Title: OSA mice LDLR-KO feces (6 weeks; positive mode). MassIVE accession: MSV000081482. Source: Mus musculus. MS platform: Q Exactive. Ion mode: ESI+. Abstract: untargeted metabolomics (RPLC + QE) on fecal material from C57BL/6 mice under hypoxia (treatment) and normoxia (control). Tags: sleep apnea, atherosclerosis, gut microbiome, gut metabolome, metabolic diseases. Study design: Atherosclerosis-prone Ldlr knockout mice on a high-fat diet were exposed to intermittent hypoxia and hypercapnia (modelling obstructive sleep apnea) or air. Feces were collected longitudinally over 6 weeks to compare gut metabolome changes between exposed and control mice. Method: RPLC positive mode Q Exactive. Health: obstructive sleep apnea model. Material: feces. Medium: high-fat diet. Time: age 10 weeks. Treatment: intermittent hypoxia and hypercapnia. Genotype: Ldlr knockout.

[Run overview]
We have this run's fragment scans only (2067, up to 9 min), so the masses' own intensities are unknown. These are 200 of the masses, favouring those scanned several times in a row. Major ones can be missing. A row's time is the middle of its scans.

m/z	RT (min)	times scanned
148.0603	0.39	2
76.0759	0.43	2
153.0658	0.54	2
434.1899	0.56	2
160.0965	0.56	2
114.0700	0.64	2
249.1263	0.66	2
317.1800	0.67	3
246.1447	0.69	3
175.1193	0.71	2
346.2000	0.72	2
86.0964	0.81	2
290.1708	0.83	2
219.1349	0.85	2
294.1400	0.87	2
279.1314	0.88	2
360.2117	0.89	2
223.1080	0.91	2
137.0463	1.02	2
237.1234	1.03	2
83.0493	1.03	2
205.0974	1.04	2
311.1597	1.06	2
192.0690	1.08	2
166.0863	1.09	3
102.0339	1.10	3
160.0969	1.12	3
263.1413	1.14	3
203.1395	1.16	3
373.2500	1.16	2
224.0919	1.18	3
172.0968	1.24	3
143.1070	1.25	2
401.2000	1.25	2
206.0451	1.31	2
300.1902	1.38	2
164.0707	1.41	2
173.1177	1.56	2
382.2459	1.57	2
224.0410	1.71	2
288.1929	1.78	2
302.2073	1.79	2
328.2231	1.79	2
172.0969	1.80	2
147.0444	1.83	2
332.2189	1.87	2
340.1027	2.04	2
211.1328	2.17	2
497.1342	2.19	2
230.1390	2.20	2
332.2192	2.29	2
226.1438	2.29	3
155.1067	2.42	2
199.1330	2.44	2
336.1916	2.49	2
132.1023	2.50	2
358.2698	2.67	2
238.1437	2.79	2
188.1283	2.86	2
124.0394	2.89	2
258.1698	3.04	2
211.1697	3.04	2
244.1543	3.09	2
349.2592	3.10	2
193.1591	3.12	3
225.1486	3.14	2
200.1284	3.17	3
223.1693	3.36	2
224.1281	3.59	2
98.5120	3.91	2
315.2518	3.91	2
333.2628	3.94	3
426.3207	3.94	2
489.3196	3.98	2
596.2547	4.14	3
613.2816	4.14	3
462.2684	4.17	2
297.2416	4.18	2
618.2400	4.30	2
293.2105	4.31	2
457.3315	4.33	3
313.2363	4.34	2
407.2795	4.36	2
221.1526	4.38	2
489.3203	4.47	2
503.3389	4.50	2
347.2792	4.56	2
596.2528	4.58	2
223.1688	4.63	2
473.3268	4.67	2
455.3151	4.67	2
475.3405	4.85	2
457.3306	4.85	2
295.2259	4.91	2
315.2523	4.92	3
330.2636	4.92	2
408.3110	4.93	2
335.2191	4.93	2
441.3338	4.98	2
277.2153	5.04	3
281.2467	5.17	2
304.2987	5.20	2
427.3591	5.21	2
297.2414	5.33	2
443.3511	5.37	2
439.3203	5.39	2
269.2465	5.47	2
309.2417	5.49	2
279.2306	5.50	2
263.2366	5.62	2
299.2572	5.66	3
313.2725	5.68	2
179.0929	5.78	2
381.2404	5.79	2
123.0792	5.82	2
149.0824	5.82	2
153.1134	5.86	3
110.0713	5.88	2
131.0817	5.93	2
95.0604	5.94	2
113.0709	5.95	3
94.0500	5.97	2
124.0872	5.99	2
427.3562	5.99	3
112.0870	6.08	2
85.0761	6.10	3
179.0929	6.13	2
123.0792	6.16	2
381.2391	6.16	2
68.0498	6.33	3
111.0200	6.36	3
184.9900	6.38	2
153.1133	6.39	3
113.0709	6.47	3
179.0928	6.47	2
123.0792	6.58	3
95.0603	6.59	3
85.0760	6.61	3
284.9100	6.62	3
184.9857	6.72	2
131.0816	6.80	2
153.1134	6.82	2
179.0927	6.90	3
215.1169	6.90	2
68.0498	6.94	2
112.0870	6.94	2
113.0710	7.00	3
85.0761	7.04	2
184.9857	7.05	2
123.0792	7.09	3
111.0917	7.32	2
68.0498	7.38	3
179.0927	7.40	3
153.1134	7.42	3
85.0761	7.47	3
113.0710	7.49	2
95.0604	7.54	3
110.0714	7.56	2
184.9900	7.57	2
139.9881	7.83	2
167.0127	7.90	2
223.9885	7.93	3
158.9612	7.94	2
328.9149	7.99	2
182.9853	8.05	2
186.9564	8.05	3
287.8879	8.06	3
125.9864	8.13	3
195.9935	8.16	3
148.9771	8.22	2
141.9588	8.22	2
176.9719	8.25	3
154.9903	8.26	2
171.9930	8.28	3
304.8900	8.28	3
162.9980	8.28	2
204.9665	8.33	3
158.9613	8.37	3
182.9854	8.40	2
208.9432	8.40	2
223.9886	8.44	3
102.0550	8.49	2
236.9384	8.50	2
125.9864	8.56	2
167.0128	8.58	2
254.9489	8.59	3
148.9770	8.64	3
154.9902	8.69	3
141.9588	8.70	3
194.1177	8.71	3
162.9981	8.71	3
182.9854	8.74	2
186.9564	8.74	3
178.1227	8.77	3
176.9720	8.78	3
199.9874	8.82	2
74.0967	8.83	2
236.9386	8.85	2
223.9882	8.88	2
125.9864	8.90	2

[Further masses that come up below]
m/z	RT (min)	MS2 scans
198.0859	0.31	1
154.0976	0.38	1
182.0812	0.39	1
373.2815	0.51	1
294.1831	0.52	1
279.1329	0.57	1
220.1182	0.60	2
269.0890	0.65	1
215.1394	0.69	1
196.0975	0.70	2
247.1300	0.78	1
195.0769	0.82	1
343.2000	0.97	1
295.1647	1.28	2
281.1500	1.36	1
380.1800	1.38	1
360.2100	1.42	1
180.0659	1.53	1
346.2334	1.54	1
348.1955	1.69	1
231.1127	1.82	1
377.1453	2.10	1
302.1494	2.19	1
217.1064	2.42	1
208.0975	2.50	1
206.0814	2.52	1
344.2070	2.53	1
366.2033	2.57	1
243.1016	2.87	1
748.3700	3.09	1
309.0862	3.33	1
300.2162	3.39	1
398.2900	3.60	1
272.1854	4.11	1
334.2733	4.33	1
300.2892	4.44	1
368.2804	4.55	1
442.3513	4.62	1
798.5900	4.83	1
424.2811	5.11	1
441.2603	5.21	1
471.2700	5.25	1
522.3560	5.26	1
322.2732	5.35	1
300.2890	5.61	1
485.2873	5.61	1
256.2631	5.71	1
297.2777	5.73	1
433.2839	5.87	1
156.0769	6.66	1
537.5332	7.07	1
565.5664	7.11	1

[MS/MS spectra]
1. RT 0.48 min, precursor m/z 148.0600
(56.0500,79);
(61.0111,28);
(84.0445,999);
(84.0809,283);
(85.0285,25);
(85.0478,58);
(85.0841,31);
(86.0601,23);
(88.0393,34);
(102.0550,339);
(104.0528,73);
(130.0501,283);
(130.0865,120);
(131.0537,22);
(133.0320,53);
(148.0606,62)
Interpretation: Tentative: glutamic acid (C5H9NO4, [M+H]+), C(CC(=O)O)C(N)C(=O)O, or a close isomer. Class: Carboxylic acids and derivatives.

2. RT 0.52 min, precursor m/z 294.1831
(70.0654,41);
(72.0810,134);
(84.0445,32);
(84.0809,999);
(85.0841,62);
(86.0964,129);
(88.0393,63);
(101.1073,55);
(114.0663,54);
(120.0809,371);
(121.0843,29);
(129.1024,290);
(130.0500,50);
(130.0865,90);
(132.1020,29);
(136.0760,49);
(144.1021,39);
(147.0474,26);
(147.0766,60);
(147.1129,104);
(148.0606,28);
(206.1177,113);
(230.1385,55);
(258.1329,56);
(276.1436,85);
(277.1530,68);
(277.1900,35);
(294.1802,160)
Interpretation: Assigned product ions: 129.1024 C6H13N2O+, 120.0809 C8H10N+, 84.0809 C5H10N+. Tentatively Lysylphenylalanine, NCCCCC(N)C(=O)NC(Cc1ccccc1)C(=O)O or a related isomer (C15H23N3O3, [M+H]+). Estimated probability 0.60. Class: Carboxylic acids and derivatives.

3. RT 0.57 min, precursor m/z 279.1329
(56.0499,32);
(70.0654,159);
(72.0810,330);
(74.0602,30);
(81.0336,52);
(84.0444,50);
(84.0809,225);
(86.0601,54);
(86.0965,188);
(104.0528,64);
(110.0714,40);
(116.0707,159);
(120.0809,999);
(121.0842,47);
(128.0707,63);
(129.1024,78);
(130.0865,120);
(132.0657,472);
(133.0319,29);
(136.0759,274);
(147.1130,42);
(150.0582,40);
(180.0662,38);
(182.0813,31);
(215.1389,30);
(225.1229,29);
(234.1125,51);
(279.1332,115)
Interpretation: Tentatively NC(Cc1ccccc1)C(=O)N1CC(O)CC1C(=O)O or a related isomer (C14H18N2O4, [M+H]+). Estimated probability 0.50. Class: Carboxylic acids and derivatives.
Structure candidates for C14H18N2O4 [M+H]+, most likely first: NC(Cc1ccccc1)C(=O)N1CC(O)CC1C(=O)O, p=0.39 | something else, p=0.61

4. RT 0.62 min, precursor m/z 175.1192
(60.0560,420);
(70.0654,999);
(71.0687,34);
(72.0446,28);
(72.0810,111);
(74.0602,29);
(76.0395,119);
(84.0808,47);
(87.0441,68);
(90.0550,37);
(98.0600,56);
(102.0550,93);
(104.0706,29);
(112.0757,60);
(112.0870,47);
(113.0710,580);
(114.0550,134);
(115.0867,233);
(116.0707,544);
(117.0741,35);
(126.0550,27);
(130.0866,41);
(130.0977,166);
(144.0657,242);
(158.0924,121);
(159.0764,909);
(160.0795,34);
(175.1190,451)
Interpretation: Arginine, NC(N)=NCCCC(N)C(=O)O; C6H14N4O2, [M+H]+. No standard was run. Estimated probability 0.90. Class: Carboxylic acids and derivatives.
Structure candidates for C6H14N4O2 [M+H]+, most likely first: Arginine, NC(N)=NCCCC(N)C(=O)O, p=0.90 | something else, p=0.10

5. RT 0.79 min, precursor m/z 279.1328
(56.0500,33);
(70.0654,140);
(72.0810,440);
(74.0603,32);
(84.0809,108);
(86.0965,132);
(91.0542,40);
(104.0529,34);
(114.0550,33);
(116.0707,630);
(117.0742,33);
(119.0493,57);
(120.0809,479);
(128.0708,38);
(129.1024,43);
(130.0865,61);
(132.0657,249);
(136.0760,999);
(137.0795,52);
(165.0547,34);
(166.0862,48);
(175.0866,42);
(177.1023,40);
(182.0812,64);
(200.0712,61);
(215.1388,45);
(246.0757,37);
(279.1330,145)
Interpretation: C14H18N2O4, [M+H]+: tyrosyl-proline or an isomer (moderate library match). C1(C(=O)O)CCCN1C(=O)C(N)Cc1ccc(O)cc1. (Carboxylic acids and derivatives)

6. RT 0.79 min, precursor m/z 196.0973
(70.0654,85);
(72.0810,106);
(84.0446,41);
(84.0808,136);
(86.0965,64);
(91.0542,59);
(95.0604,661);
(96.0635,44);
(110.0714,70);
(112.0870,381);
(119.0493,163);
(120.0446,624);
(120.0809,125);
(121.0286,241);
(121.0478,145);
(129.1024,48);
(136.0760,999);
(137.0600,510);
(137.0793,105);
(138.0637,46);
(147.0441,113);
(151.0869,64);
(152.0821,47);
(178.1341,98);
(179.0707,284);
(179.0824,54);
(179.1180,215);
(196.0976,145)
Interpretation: Losses from the precursor: NH3 to 179.0707, C2H4O2 to 136.0760. Assigned ions: 136.0760 C8H10NO+, 120.0446 C7H6NO+. Tentatively Tyrosine methyl ester, COC(=O)C(N)Cc1ccc(O)cc1 or a related isomer (C10H13NO3, [M+H]+). Estimated probability 0.55.
Structure candidates for C10H13NO3 [M+H]+, most likely first: Tyrosine methyl ester, COC(=O)C(N)Cc1ccc(O)cc1, p=0.43 | something else, p=0.57

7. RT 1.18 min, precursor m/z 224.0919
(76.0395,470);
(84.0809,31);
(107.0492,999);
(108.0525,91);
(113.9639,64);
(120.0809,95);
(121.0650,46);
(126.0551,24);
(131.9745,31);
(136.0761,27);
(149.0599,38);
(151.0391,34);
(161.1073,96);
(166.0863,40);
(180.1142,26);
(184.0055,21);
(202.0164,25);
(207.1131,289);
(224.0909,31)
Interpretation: Likely 2-[3-(4-hydroxyphenyl)propanoylamino]acetic acid, O=C(O)CNC(=O)CCc1ccc(O)cc1 (C11H13NO4, [M+H]+). Estimated probability 0.72. Class: Carboxylic acids and derivatives.
Structure candidates for C11H13NO4 [M+H]+, most likely first: 2-[3-(4-hydroxyphenyl)propanoylamino]acetic acid, O=C(O)CNC(=O)CCc1ccc(O)cc1, p=0.72 | something else, p=0.28

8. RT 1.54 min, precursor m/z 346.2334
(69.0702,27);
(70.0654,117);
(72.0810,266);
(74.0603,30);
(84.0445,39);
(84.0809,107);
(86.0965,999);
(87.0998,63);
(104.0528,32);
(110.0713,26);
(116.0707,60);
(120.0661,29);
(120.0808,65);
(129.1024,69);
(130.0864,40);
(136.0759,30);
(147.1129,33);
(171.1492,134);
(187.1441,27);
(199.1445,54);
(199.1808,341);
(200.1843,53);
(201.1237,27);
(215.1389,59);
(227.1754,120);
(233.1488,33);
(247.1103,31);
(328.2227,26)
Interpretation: Tentatively Leu-Leu-Thr, CC(C)CC(N)C(=O)NC(CC(C)C)C(=O)NC(C(=O)O)C(C)O or a related isomer (C16H31N3O5, [M+H]+). Estimated probability 0.51. Class: Polypeptides.

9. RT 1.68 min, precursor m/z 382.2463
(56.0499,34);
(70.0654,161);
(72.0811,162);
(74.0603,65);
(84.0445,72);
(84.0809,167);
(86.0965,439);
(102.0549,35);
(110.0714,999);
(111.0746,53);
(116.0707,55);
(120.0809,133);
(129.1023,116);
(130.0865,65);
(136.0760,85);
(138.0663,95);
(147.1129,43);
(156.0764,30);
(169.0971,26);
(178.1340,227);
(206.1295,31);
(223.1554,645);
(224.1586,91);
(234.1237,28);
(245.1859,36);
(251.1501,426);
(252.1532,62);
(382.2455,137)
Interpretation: Tentatively CCC(C)C(NC(=O)C(Cc1cnc[nH]1)NC(=O)C(N)CC(C)C)C(=O)O or a related isomer (C18H31N5O4, [M+H]+). Estimated probability 0.52. Class: Polypeptides.

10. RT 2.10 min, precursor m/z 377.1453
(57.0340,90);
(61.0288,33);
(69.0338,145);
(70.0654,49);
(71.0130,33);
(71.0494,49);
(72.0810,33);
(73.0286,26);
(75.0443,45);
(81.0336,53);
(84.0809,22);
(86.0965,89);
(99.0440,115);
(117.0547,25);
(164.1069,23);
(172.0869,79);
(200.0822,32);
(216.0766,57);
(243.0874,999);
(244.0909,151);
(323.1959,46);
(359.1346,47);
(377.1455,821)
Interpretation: Neutral formula C17H20N4O6 ([M+H]+); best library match Riboflavin, SMILES Cc1cc2nc3c(O)nc(=O)nc-3n(CC(O)C(O)C(O)CO)c2cc1C. Class: Pteridines and derivatives.

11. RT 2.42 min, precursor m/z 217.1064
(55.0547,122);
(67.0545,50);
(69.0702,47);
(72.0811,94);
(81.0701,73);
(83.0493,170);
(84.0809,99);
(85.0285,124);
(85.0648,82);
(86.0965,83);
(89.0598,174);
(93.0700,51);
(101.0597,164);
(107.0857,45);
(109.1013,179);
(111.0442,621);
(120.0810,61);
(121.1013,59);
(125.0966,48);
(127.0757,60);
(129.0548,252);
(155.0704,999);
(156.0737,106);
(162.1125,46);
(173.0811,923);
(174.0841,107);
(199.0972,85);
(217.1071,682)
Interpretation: Losses from the precursor: C6H10O5 to 55.0547. [M+H]+ of C10H16O5; best candidate, uncertain: Lactone G (AA-DEG), O=C1CCCCC(=O)OCCOCCO1. Estimated probability 0.60.
Structure candidates for C10H16O5 [M+H]+, most likely first: Lactone G (AA-DEG), O=C1CCCCC(=O)OCCOCCO1, p=0.60 | something else, p=0.40

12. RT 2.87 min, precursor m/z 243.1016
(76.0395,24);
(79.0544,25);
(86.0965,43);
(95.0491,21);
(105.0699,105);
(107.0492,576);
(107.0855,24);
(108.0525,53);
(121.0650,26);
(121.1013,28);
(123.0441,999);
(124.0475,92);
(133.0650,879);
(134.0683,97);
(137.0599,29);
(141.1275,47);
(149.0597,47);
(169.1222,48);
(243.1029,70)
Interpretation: Neutral formula C15H14O3 ([M+H]+); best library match Equol, SMILES c1(O)ccc2c(c1)OCC(c1ccc(O)cc1)C2. Class: Phenylpropanoids and polyketides > Isoflavonoids.

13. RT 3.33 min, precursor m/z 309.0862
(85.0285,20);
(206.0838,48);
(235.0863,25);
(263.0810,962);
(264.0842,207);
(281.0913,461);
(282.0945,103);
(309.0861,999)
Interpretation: Losses from the precursor: CO to 281.0913, CH2O2 to 263.0810. Peaks explained: 281.0913 C16H13N2O3+, 263.0810 C16H11N2O2+. Likely Flazin, O=C(O)c1cc2c([nH]c3ccccc32)c(-c2ccc(CO)o2)n1 (C17H12N2O4, [M+H]+). Estimated probability 0.75.
Structure candidates for C17H12N2O4 [M+H]+, most likely first: Flazin, O=C(O)c1cc2c([nH]c3ccccc32)c(-c2ccc(CO)o2)n1, p=0.75 | something else, p=0.25

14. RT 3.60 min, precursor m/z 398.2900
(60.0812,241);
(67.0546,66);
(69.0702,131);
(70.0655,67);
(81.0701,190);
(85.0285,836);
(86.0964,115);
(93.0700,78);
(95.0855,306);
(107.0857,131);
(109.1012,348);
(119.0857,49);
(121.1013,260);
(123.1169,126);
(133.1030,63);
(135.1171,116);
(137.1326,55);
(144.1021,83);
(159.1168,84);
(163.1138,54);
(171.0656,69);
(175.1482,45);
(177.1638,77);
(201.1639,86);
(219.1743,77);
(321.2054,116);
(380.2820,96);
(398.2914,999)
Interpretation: Assigned product ions: 109.1012 C8H13+, 95.0855 C7H11+, 85.0285 C4H5O2+, 81.0701 C6H9+, 69.0702 C5H9+, 60.0812 C3H10N+. Level 3: CAR 15:2;O | C22H39NO5 | [M+H]+.

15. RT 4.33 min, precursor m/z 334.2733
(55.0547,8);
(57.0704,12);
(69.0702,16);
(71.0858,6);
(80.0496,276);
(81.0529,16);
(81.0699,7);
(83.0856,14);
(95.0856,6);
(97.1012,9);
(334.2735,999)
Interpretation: Likely 16-pyridin-1-ium-1-ylhexadecanoic acid, O=C(O)CCCCCCCCCCCCCCC[n+]1ccccc1 or a close isomer (C21H36NO2, [M]+). Estimated probability 0.73.

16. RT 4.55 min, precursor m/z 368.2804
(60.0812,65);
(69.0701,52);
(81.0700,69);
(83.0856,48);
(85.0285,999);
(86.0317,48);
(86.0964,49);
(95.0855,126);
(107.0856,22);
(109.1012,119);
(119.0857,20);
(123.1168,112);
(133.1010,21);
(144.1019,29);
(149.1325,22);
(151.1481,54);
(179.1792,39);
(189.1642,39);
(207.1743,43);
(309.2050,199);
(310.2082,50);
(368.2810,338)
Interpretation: Fragment formulas: 309.2050 C18H29O4+, 85.0285 C4H5O2+. acylcarnitine; CAR 14:2; C21H37NO4; [M+H]+.

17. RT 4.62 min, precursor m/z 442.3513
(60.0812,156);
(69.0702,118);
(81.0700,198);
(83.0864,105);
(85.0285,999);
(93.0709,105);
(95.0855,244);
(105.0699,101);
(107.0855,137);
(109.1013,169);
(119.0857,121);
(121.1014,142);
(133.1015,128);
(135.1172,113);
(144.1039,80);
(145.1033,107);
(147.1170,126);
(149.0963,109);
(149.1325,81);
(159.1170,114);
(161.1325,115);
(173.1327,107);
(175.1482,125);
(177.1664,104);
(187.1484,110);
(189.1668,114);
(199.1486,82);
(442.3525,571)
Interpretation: Peaks explained: 95.0855 C7H11+, 85.0285 C4H5O2+. Level 3: CAR 18:1;O | C25H47NO5 | [M+H]+. Only the carbons, unsaturation and extra oxygens of the chain are known.

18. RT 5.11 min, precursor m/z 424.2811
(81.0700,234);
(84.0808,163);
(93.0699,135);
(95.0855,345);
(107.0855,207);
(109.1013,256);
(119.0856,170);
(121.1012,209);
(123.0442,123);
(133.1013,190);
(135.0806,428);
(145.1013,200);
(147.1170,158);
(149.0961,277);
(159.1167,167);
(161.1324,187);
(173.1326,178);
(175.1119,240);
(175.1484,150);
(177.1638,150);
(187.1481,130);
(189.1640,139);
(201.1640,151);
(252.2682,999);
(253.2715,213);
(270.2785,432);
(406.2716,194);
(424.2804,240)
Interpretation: Losses from the precursor: H2O to 406.2716. Fragments: 270.2785 C17H36NO+, 252.2682 C17H34N+, 135.0806 C9H11O+, 95.0855 C7H11+. Tentatively the lipid LPE O-15:1 (C20H42NO6P, [M+H]+). Estimated probability 0.66.

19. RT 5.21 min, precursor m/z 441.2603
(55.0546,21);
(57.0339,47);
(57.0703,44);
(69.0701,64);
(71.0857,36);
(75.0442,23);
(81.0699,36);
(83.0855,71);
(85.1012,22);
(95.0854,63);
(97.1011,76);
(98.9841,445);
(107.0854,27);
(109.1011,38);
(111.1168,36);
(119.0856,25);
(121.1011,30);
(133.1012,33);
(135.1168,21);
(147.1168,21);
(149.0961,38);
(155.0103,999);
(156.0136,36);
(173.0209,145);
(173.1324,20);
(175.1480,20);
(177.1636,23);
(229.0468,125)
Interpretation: Peaks explained: 229.0468 C6H14O7P+, 173.0209 C3H10O6P+, 155.0103 C3H8O5P+, 98.9841 H4O4P+, 97.1011 C7H13+, 83.0855 C6H11+. Tentatively the lipid LPG O-14:1 (C20H41O8P, [M+H]+). Estimated probability 0.63.

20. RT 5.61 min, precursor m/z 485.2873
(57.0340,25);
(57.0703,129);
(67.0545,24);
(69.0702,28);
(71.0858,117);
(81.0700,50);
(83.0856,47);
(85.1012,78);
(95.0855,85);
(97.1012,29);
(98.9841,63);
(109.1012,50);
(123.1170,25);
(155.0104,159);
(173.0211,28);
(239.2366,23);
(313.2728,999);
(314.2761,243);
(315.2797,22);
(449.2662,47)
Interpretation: [M+H]+ of C22H45O9P. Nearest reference: LPG 16:0; the fit is partial. Compound class: lysophosphatidylglycerol.

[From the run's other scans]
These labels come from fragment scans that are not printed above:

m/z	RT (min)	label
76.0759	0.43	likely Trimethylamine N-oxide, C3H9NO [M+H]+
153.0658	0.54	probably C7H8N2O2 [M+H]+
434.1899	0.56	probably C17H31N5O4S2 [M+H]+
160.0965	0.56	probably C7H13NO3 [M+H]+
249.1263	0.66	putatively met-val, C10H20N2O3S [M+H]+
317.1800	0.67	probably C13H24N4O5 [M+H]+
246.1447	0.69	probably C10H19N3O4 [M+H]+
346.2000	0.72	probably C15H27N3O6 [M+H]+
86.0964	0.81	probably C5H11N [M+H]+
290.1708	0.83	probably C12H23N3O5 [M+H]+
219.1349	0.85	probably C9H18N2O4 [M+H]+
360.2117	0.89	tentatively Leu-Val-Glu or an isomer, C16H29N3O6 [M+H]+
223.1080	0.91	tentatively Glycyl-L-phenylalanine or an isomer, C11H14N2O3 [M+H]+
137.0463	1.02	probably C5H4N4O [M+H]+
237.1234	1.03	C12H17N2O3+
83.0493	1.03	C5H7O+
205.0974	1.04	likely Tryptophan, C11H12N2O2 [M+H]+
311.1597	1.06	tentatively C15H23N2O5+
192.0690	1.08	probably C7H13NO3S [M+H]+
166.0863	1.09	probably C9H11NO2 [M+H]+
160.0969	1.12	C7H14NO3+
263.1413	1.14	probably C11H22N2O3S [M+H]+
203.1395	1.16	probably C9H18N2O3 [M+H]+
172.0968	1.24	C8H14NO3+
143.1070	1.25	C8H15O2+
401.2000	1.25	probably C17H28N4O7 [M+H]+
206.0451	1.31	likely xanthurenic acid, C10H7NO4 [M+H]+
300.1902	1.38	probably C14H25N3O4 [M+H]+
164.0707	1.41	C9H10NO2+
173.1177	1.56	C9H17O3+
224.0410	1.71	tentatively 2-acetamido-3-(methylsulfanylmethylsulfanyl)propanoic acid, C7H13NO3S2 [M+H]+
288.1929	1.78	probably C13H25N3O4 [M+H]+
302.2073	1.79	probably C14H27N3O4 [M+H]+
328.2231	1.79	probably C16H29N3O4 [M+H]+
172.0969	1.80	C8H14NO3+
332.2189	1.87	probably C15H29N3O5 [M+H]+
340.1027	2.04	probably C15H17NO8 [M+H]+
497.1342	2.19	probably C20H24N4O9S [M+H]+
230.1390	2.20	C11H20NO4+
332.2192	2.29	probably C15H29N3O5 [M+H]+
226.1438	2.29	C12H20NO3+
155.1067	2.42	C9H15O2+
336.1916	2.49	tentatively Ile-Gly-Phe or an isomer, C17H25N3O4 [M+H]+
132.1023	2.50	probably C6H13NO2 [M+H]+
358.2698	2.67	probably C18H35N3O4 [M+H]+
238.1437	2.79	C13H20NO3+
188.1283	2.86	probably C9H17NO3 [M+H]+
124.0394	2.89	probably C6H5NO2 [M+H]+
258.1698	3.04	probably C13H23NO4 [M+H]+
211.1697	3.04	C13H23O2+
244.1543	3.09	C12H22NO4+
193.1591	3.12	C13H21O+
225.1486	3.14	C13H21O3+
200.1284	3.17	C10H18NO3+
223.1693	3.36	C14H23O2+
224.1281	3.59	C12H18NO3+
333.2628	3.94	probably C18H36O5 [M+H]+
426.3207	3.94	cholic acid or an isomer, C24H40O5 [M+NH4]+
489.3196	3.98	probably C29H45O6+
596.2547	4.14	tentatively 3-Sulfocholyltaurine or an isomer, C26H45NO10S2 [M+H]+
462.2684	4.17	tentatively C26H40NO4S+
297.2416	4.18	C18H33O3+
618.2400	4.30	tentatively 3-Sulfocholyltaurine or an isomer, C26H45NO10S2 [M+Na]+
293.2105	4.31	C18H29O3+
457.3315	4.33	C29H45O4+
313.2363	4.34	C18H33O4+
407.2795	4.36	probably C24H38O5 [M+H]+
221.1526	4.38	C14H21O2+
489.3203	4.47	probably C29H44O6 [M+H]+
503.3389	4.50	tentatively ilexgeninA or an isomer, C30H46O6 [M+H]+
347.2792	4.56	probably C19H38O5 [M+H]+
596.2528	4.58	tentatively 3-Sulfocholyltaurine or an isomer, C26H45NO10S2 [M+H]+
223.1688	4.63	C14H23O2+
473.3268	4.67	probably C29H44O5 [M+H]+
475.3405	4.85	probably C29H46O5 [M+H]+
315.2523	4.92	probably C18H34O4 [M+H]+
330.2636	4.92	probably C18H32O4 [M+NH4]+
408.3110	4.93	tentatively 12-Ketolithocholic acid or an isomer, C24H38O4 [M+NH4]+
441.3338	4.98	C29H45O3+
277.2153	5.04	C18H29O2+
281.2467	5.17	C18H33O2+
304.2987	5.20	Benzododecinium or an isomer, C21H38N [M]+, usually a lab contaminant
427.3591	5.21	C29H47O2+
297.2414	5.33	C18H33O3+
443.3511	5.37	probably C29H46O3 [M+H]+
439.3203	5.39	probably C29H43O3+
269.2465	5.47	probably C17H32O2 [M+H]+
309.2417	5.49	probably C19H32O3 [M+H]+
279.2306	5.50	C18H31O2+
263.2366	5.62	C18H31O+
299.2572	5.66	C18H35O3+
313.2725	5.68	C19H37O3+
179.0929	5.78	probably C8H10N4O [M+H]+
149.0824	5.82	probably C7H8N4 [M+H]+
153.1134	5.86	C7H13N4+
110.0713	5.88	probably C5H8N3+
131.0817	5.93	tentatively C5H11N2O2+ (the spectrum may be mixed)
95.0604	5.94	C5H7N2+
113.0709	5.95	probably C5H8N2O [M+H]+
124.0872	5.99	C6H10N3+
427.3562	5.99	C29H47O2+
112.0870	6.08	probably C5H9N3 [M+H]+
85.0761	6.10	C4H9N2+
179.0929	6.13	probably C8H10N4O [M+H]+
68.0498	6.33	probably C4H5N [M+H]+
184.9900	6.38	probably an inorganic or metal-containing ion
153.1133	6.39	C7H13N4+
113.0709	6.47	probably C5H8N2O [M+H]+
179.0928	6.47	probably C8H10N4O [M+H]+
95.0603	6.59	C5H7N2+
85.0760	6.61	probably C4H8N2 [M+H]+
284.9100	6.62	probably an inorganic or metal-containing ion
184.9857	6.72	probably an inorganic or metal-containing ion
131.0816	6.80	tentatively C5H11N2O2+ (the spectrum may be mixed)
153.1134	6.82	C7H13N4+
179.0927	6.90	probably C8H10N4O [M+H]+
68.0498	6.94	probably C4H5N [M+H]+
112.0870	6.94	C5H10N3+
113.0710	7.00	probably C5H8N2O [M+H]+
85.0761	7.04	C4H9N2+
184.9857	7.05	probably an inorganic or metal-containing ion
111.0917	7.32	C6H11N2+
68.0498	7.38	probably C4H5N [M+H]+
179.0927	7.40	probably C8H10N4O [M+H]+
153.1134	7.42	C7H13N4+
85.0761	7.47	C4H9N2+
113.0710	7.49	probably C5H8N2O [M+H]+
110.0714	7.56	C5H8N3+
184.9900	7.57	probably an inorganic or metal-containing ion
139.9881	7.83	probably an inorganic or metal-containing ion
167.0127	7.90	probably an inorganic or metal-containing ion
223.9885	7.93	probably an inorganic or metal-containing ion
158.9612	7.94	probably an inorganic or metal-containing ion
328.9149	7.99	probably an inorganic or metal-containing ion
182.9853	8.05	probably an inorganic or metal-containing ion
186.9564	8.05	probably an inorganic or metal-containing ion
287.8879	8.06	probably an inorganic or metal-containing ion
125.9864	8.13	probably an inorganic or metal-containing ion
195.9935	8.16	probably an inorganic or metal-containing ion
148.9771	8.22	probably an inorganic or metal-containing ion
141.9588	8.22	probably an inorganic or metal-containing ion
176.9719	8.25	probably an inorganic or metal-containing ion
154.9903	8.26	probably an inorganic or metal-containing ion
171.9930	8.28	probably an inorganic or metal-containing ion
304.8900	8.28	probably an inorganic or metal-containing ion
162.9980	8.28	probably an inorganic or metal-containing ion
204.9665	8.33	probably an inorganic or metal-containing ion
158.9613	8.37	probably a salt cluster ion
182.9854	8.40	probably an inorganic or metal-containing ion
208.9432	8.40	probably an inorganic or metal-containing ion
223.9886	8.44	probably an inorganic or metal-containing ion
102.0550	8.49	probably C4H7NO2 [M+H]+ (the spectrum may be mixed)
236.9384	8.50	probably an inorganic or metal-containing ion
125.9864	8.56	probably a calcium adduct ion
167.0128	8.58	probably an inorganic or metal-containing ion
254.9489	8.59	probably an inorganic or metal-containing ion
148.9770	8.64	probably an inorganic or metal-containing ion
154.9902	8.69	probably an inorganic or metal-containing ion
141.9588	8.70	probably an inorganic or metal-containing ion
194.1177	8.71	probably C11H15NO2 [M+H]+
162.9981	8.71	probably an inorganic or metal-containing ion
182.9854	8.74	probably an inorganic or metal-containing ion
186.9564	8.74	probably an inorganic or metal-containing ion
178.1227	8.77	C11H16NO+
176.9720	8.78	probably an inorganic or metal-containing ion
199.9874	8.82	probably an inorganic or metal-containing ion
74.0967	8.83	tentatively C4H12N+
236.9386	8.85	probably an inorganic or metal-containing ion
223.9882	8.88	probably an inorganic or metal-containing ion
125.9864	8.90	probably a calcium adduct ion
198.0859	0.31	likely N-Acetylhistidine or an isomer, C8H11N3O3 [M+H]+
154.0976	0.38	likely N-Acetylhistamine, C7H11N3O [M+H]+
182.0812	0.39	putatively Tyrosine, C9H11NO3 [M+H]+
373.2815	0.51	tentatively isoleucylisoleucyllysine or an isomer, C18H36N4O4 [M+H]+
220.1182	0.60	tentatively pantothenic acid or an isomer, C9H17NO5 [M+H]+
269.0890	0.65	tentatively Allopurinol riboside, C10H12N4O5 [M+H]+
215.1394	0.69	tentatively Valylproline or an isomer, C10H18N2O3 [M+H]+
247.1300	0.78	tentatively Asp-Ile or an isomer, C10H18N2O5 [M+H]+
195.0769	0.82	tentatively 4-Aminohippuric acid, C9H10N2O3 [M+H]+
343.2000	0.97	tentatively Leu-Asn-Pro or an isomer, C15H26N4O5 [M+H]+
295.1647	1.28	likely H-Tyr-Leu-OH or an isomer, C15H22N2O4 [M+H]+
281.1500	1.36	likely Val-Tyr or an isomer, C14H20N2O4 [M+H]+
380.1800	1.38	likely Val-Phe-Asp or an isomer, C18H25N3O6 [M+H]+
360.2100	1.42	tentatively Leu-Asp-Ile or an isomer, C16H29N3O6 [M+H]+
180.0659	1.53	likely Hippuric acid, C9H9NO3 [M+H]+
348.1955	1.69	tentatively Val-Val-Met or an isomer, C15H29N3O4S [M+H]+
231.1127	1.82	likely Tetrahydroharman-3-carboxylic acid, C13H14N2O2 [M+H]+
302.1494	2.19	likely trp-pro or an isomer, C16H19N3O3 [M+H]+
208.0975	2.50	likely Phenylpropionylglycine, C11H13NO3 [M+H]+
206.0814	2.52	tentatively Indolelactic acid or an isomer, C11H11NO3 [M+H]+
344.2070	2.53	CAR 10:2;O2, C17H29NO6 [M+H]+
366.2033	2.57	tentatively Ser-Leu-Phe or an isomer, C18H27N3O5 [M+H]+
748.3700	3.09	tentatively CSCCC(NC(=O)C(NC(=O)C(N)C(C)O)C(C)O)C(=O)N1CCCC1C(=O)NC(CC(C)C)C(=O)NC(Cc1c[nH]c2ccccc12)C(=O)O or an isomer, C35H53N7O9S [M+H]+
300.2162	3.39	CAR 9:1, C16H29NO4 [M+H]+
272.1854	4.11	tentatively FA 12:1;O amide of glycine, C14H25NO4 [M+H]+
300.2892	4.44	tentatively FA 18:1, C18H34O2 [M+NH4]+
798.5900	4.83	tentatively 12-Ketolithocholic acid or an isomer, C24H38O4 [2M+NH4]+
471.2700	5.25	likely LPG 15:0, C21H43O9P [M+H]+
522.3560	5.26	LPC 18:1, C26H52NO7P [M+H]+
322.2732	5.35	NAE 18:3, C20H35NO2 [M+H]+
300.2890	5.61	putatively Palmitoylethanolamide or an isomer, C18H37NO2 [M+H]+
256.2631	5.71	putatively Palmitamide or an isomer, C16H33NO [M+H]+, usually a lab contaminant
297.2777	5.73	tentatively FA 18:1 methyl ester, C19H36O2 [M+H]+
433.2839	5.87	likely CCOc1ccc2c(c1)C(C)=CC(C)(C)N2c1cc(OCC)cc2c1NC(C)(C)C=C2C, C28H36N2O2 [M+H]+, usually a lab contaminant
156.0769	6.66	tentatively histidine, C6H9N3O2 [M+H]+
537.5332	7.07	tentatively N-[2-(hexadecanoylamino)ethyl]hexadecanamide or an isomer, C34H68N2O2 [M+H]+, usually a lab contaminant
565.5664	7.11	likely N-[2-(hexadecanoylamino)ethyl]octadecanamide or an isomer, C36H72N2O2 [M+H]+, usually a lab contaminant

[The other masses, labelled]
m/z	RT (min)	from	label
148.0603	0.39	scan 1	tentatively glutamic acid or an isomer, C5H9NO4 [M+H]+
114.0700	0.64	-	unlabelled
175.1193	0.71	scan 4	Arginine, C6H14N4O2 [M+H]+
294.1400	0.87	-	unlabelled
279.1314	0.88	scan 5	tentatively tyrosyl-proline or an isomer, C14H18N2O4 [M+H]+
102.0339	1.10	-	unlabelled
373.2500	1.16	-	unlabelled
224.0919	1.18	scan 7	likely 2-[3-(4-hydroxyphenyl)propanoylamino]acetic acid, C11H13NO4 [M+H]+
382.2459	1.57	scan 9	tentatively CCC(C)C(NC(=O)C(Cc1cnc[nH]1)NC(=O)C(N)CC(C)C)C(=O)O or an isomer, C18H31N5O4 [M+H]+
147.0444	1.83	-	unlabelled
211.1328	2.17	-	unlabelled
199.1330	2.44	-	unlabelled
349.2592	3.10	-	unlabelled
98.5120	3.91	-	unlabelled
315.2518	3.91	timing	probably [M+H-H2O]+ of the molecule that gives 333.2628 (C18H36O5)
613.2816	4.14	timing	probably [M+NH4]+ of the molecule that gives 596.2547 (tentatively 3-Sulfocholyltaurine or an isomer)
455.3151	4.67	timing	probably [M+H-H2O]+ of the molecule that gives 473.3268 (C29H44O5)
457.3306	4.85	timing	probably [M+H-H2O]+ of the molecule that gives 475.3405 (C29H46O5)
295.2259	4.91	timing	probably [M+H-H2O]+ of the molecule that gives 330.2636 (C18H32O4)
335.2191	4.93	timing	probably [M+Na]+ of the molecule that gives 330.2636 (C18H32O4)
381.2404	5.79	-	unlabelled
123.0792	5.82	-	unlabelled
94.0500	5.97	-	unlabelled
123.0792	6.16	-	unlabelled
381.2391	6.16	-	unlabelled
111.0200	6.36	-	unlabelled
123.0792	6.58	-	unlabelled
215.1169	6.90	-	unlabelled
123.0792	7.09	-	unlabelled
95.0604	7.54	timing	probably [M+H-H2O]+ of the molecule that gives 113.0710 (C5H8N2O)
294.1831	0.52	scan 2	tentatively Lysylphenylalanine or an isomer, C15H23N3O3 [M+H]+
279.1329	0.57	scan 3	tentatively NC(Cc1ccccc1)C(=O)N1CC(O)CC1C(=O)O or an isomer, C14H18N2O4 [M+H]+
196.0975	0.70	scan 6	tentatively Tyrosine methyl ester or an isomer, C10H13NO3 [M+H]+
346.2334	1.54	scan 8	tentatively Leu-Leu-Thr or an isomer, C16H31N3O5 [M+H]+
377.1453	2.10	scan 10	putatively Riboflavin, C17H20N4O6 [M+H]+
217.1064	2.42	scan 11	tentatively Lactone G (AA-DEG), C10H16O5 [M+H]+, usually a lab contaminant
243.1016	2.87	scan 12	putatively Equol, C15H14O3 [M+H]+
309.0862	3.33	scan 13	likely Flazin, C17H12N2O4 [M+H]+
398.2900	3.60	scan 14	CAR 15:2;O, C22H39NO5 [M+H]+
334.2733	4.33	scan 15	likely 16-pyridin-1-ium-1-ylhexadecanoic acid or an isomer, C21H36NO2 [M]+
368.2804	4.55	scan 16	CAR 14:2, C21H37NO4 [M+H]+
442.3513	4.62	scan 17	CAR 18:1;O, C25H47NO5 [M+H]+
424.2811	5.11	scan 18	tentatively LPE O-15:1, C20H42NO6P [M+H]+
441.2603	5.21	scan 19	tentatively LPG O-14:1, C20H41O8P [M+H]+
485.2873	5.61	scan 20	tentatively LPG 16:0 or an isomer, C22H45O9P [M+H]+

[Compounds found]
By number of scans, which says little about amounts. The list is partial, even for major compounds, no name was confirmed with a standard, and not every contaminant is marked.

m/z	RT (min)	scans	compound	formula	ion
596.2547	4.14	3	tentatively 3-Sulfocholyltaurine or an isomer	C26H45NO10S2	[M+H]+
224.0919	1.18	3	likely 2-[3-(4-hydroxyphenyl)propanoylamino]acetic acid	C11H13NO4	[M+H]+
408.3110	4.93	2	tentatively 12-Ketolithocholic acid or an isomer	C24H38O4	[M+NH4]+
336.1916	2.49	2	tentatively Ile-Gly-Phe or an isomer	C17H25N3O4	[M+H]+
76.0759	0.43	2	likely Trimethylamine N-oxide	C3H9NO	[M+H]+
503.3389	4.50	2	tentatively ilexgeninA or an isomer	C30H46O6	[M+H]+
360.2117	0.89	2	tentatively Leu-Val-Glu or an isomer	C16H29N3O6	[M+H]+
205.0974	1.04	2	likely Tryptophan	C11H12N2O2	[M+H]+
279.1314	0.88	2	tentatively tyrosyl-proline or an isomer	C14H18N2O4	[M+H]+
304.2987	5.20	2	Benzododecinium or an isomer, usually a lab contaminant	C21H38N	[M]+
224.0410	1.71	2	tentatively 2-acetamido-3-(methylsulfanylmethylsulfanyl)propanoic acid	C7H13NO3S2	[M+H]+
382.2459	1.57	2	tentatively CCC(C)C(NC(=O)C(Cc1cnc[nH]1)NC(=O)C(N)CC(C)C)C(=O)O or an isomer	C18H31N5O4	[M+H]+
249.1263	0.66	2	putatively met-val	C10H20N2O3S	[M+H]+
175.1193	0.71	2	Arginine	C6H14N4O2	[M+H]+
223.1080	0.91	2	tentatively Glycyl-L-phenylalanine or an isomer	C11H14N2O3	[M+H]+
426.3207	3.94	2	cholic acid or an isomer	C24H40O5	[M+NH4]+
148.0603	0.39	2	tentatively glutamic acid or an isomer	C5H9NO4	[M+H]+
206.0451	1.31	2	likely xanthurenic acid	C10H7NO4	[M+H]+
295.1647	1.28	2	likely H-Tyr-Leu-OH or an isomer	C15H22N2O4	[M+H]+
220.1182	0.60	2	tentatively pantothenic acid or an isomer	C9H17NO5	[M+H]+
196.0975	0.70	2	tentatively Tyrosine methyl ester or an isomer	C10H13NO3	[M+H]+
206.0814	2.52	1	tentatively Indolelactic acid or an isomer	C11H11NO3	[M+H]+
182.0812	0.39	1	putatively Tyrosine	C9H11NO3	[M+H]+
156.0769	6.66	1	tentatively histidine	C6H9N3O2	[M+H]+
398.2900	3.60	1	CAR 15:2;O	C22H39NO5	[M+H]+
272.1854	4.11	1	tentatively FA 12:1;O amide of glycine	C14H25NO4	[M+H]+
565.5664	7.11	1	likely N-[2-(hexadecanoylamino)ethyl]octadecanamide or an isomer, usually a lab contaminant	C36H72N2O2	[M+H]+
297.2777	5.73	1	tentatively FA 18:1 methyl ester	C19H36O2	[M+H]+
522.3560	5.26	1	LPC 18:1	C26H52NO7P	[M+H]+
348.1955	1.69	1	tentatively Val-Val-Met or an isomer	C15H29N3O4S	[M+H]+
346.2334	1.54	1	tentatively Leu-Leu-Thr or an isomer	C16H31N3O5	[M+H]+
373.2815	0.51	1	tentatively isoleucylisoleucyllysine or an isomer	C18H36N4O4	[M+H]+
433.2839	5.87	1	likely CCOc1ccc2c(c1)C(C)=CC(C)(C)N2c1cc(OCC)cc2c1NC(C)(C)C=C2C, usually a lab contaminant	C28H36N2O2	[M+H]+
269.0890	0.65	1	tentatively Allopurinol riboside	C10H12N4O5	[M+H]+
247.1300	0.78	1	tentatively Asp-Ile or an isomer	C10H18N2O5	[M+H]+
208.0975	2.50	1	likely Phenylpropionylglycine	C11H13NO3	[M+H]+
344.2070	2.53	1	CAR 10:2;O2	C17H29NO6	[M+H]+
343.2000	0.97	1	tentatively Leu-Asn-Pro or an isomer	C15H26N4O5	[M+H]+
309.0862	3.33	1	likely Flazin	C17H12N2O4	[M+H]+
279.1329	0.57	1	tentatively NC(Cc1ccccc1)C(=O)N1CC(O)CC1C(=O)O or an isomer	C14H18N2O4	[M+H]+
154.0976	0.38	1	likely N-Acetylhistamine	C7H11N3O	[M+H]+
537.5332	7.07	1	tentatively N-[2-(hexadecanoylamino)ethyl]hexadecanamide or an isomer, usually a lab contaminant	C34H68N2O2	[M+H]+
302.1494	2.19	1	likely trp-pro or an isomer	C16H19N3O3	[M+H]+
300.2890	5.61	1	putatively Palmitoylethanolamide or an isomer	C18H37NO2	[M+H]+
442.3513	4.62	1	CAR 18:1;O	C25H47NO5	[M+H]+
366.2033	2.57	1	tentatively Ser-Leu-Phe or an isomer	C18H27N3O5	[M+H]+
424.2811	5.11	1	tentatively LPE O-15:1	C20H42NO6P	[M+H]+
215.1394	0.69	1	tentatively Valylproline or an isomer	C10H18N2O3	[M+H]+
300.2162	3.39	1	CAR 9:1	C16H29NO4	[M+H]+
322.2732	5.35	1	NAE 18:3	C20H35NO2	[M+H]+
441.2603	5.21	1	tentatively LPG O-14:1	C20H41O8P	[M+H]+
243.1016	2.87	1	putatively Equol	C15H14O3	[M+H]+
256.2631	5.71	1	putatively Palmitamide or an isomer, usually a lab contaminant	C16H33NO	[M+H]+
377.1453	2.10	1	putatively Riboflavin	C17H20N4O6	[M+H]+
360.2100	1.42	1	tentatively Leu-Asp-Ile or an isomer	C16H29N3O6	[M+H]+
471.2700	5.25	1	likely LPG 15:0	C21H43O9P	[M+H]+
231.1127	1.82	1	likely Tetrahydroharman-3-carboxylic acid	C13H14N2O2	[M+H]+
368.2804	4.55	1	CAR 14:2	C21H37NO4	[M+H]+
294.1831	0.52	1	tentatively Lysylphenylalanine or an isomer	C15H23N3O3	[M+H]+
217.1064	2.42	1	tentatively Lactone G (AA-DEG), usually a lab contaminant	C10H16O5	[M+H]+
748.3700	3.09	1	tentatively CSCCC(NC(=O)C(NC(=O)C(N)C(C)O)C(C)O)C(=O)N1CCCC1C(=O)NC(CC(C)C)C(=O)NC(Cc1c[nH]c2ccccc12)C(=O)O or an isomer	C35H53N7O9S	[M+H]+
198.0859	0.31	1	likely N-Acetylhistidine or an isomer	C8H11N3O3	[M+H]+
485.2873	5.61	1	tentatively LPG 16:0 or an isomer	C22H45O9P	[M+H]+
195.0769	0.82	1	tentatively 4-Aminohippuric acid	C9H10N2O3	[M+H]+
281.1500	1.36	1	likely Val-Tyr or an isomer	C14H20N2O4	[M+H]+
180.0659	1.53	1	likely Hippuric acid	C9H9NO3	[M+H]+
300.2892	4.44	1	tentatively FA 18:1	C18H34O2	[M+NH4]+
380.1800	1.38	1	likely Val-Phe-Asp or an isomer	C18H25N3O6	[M+H]+
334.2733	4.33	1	likely 16-pyridin-1-ium-1-ylhexadecanoic acid or an isomer	C21H36NO2	[M]+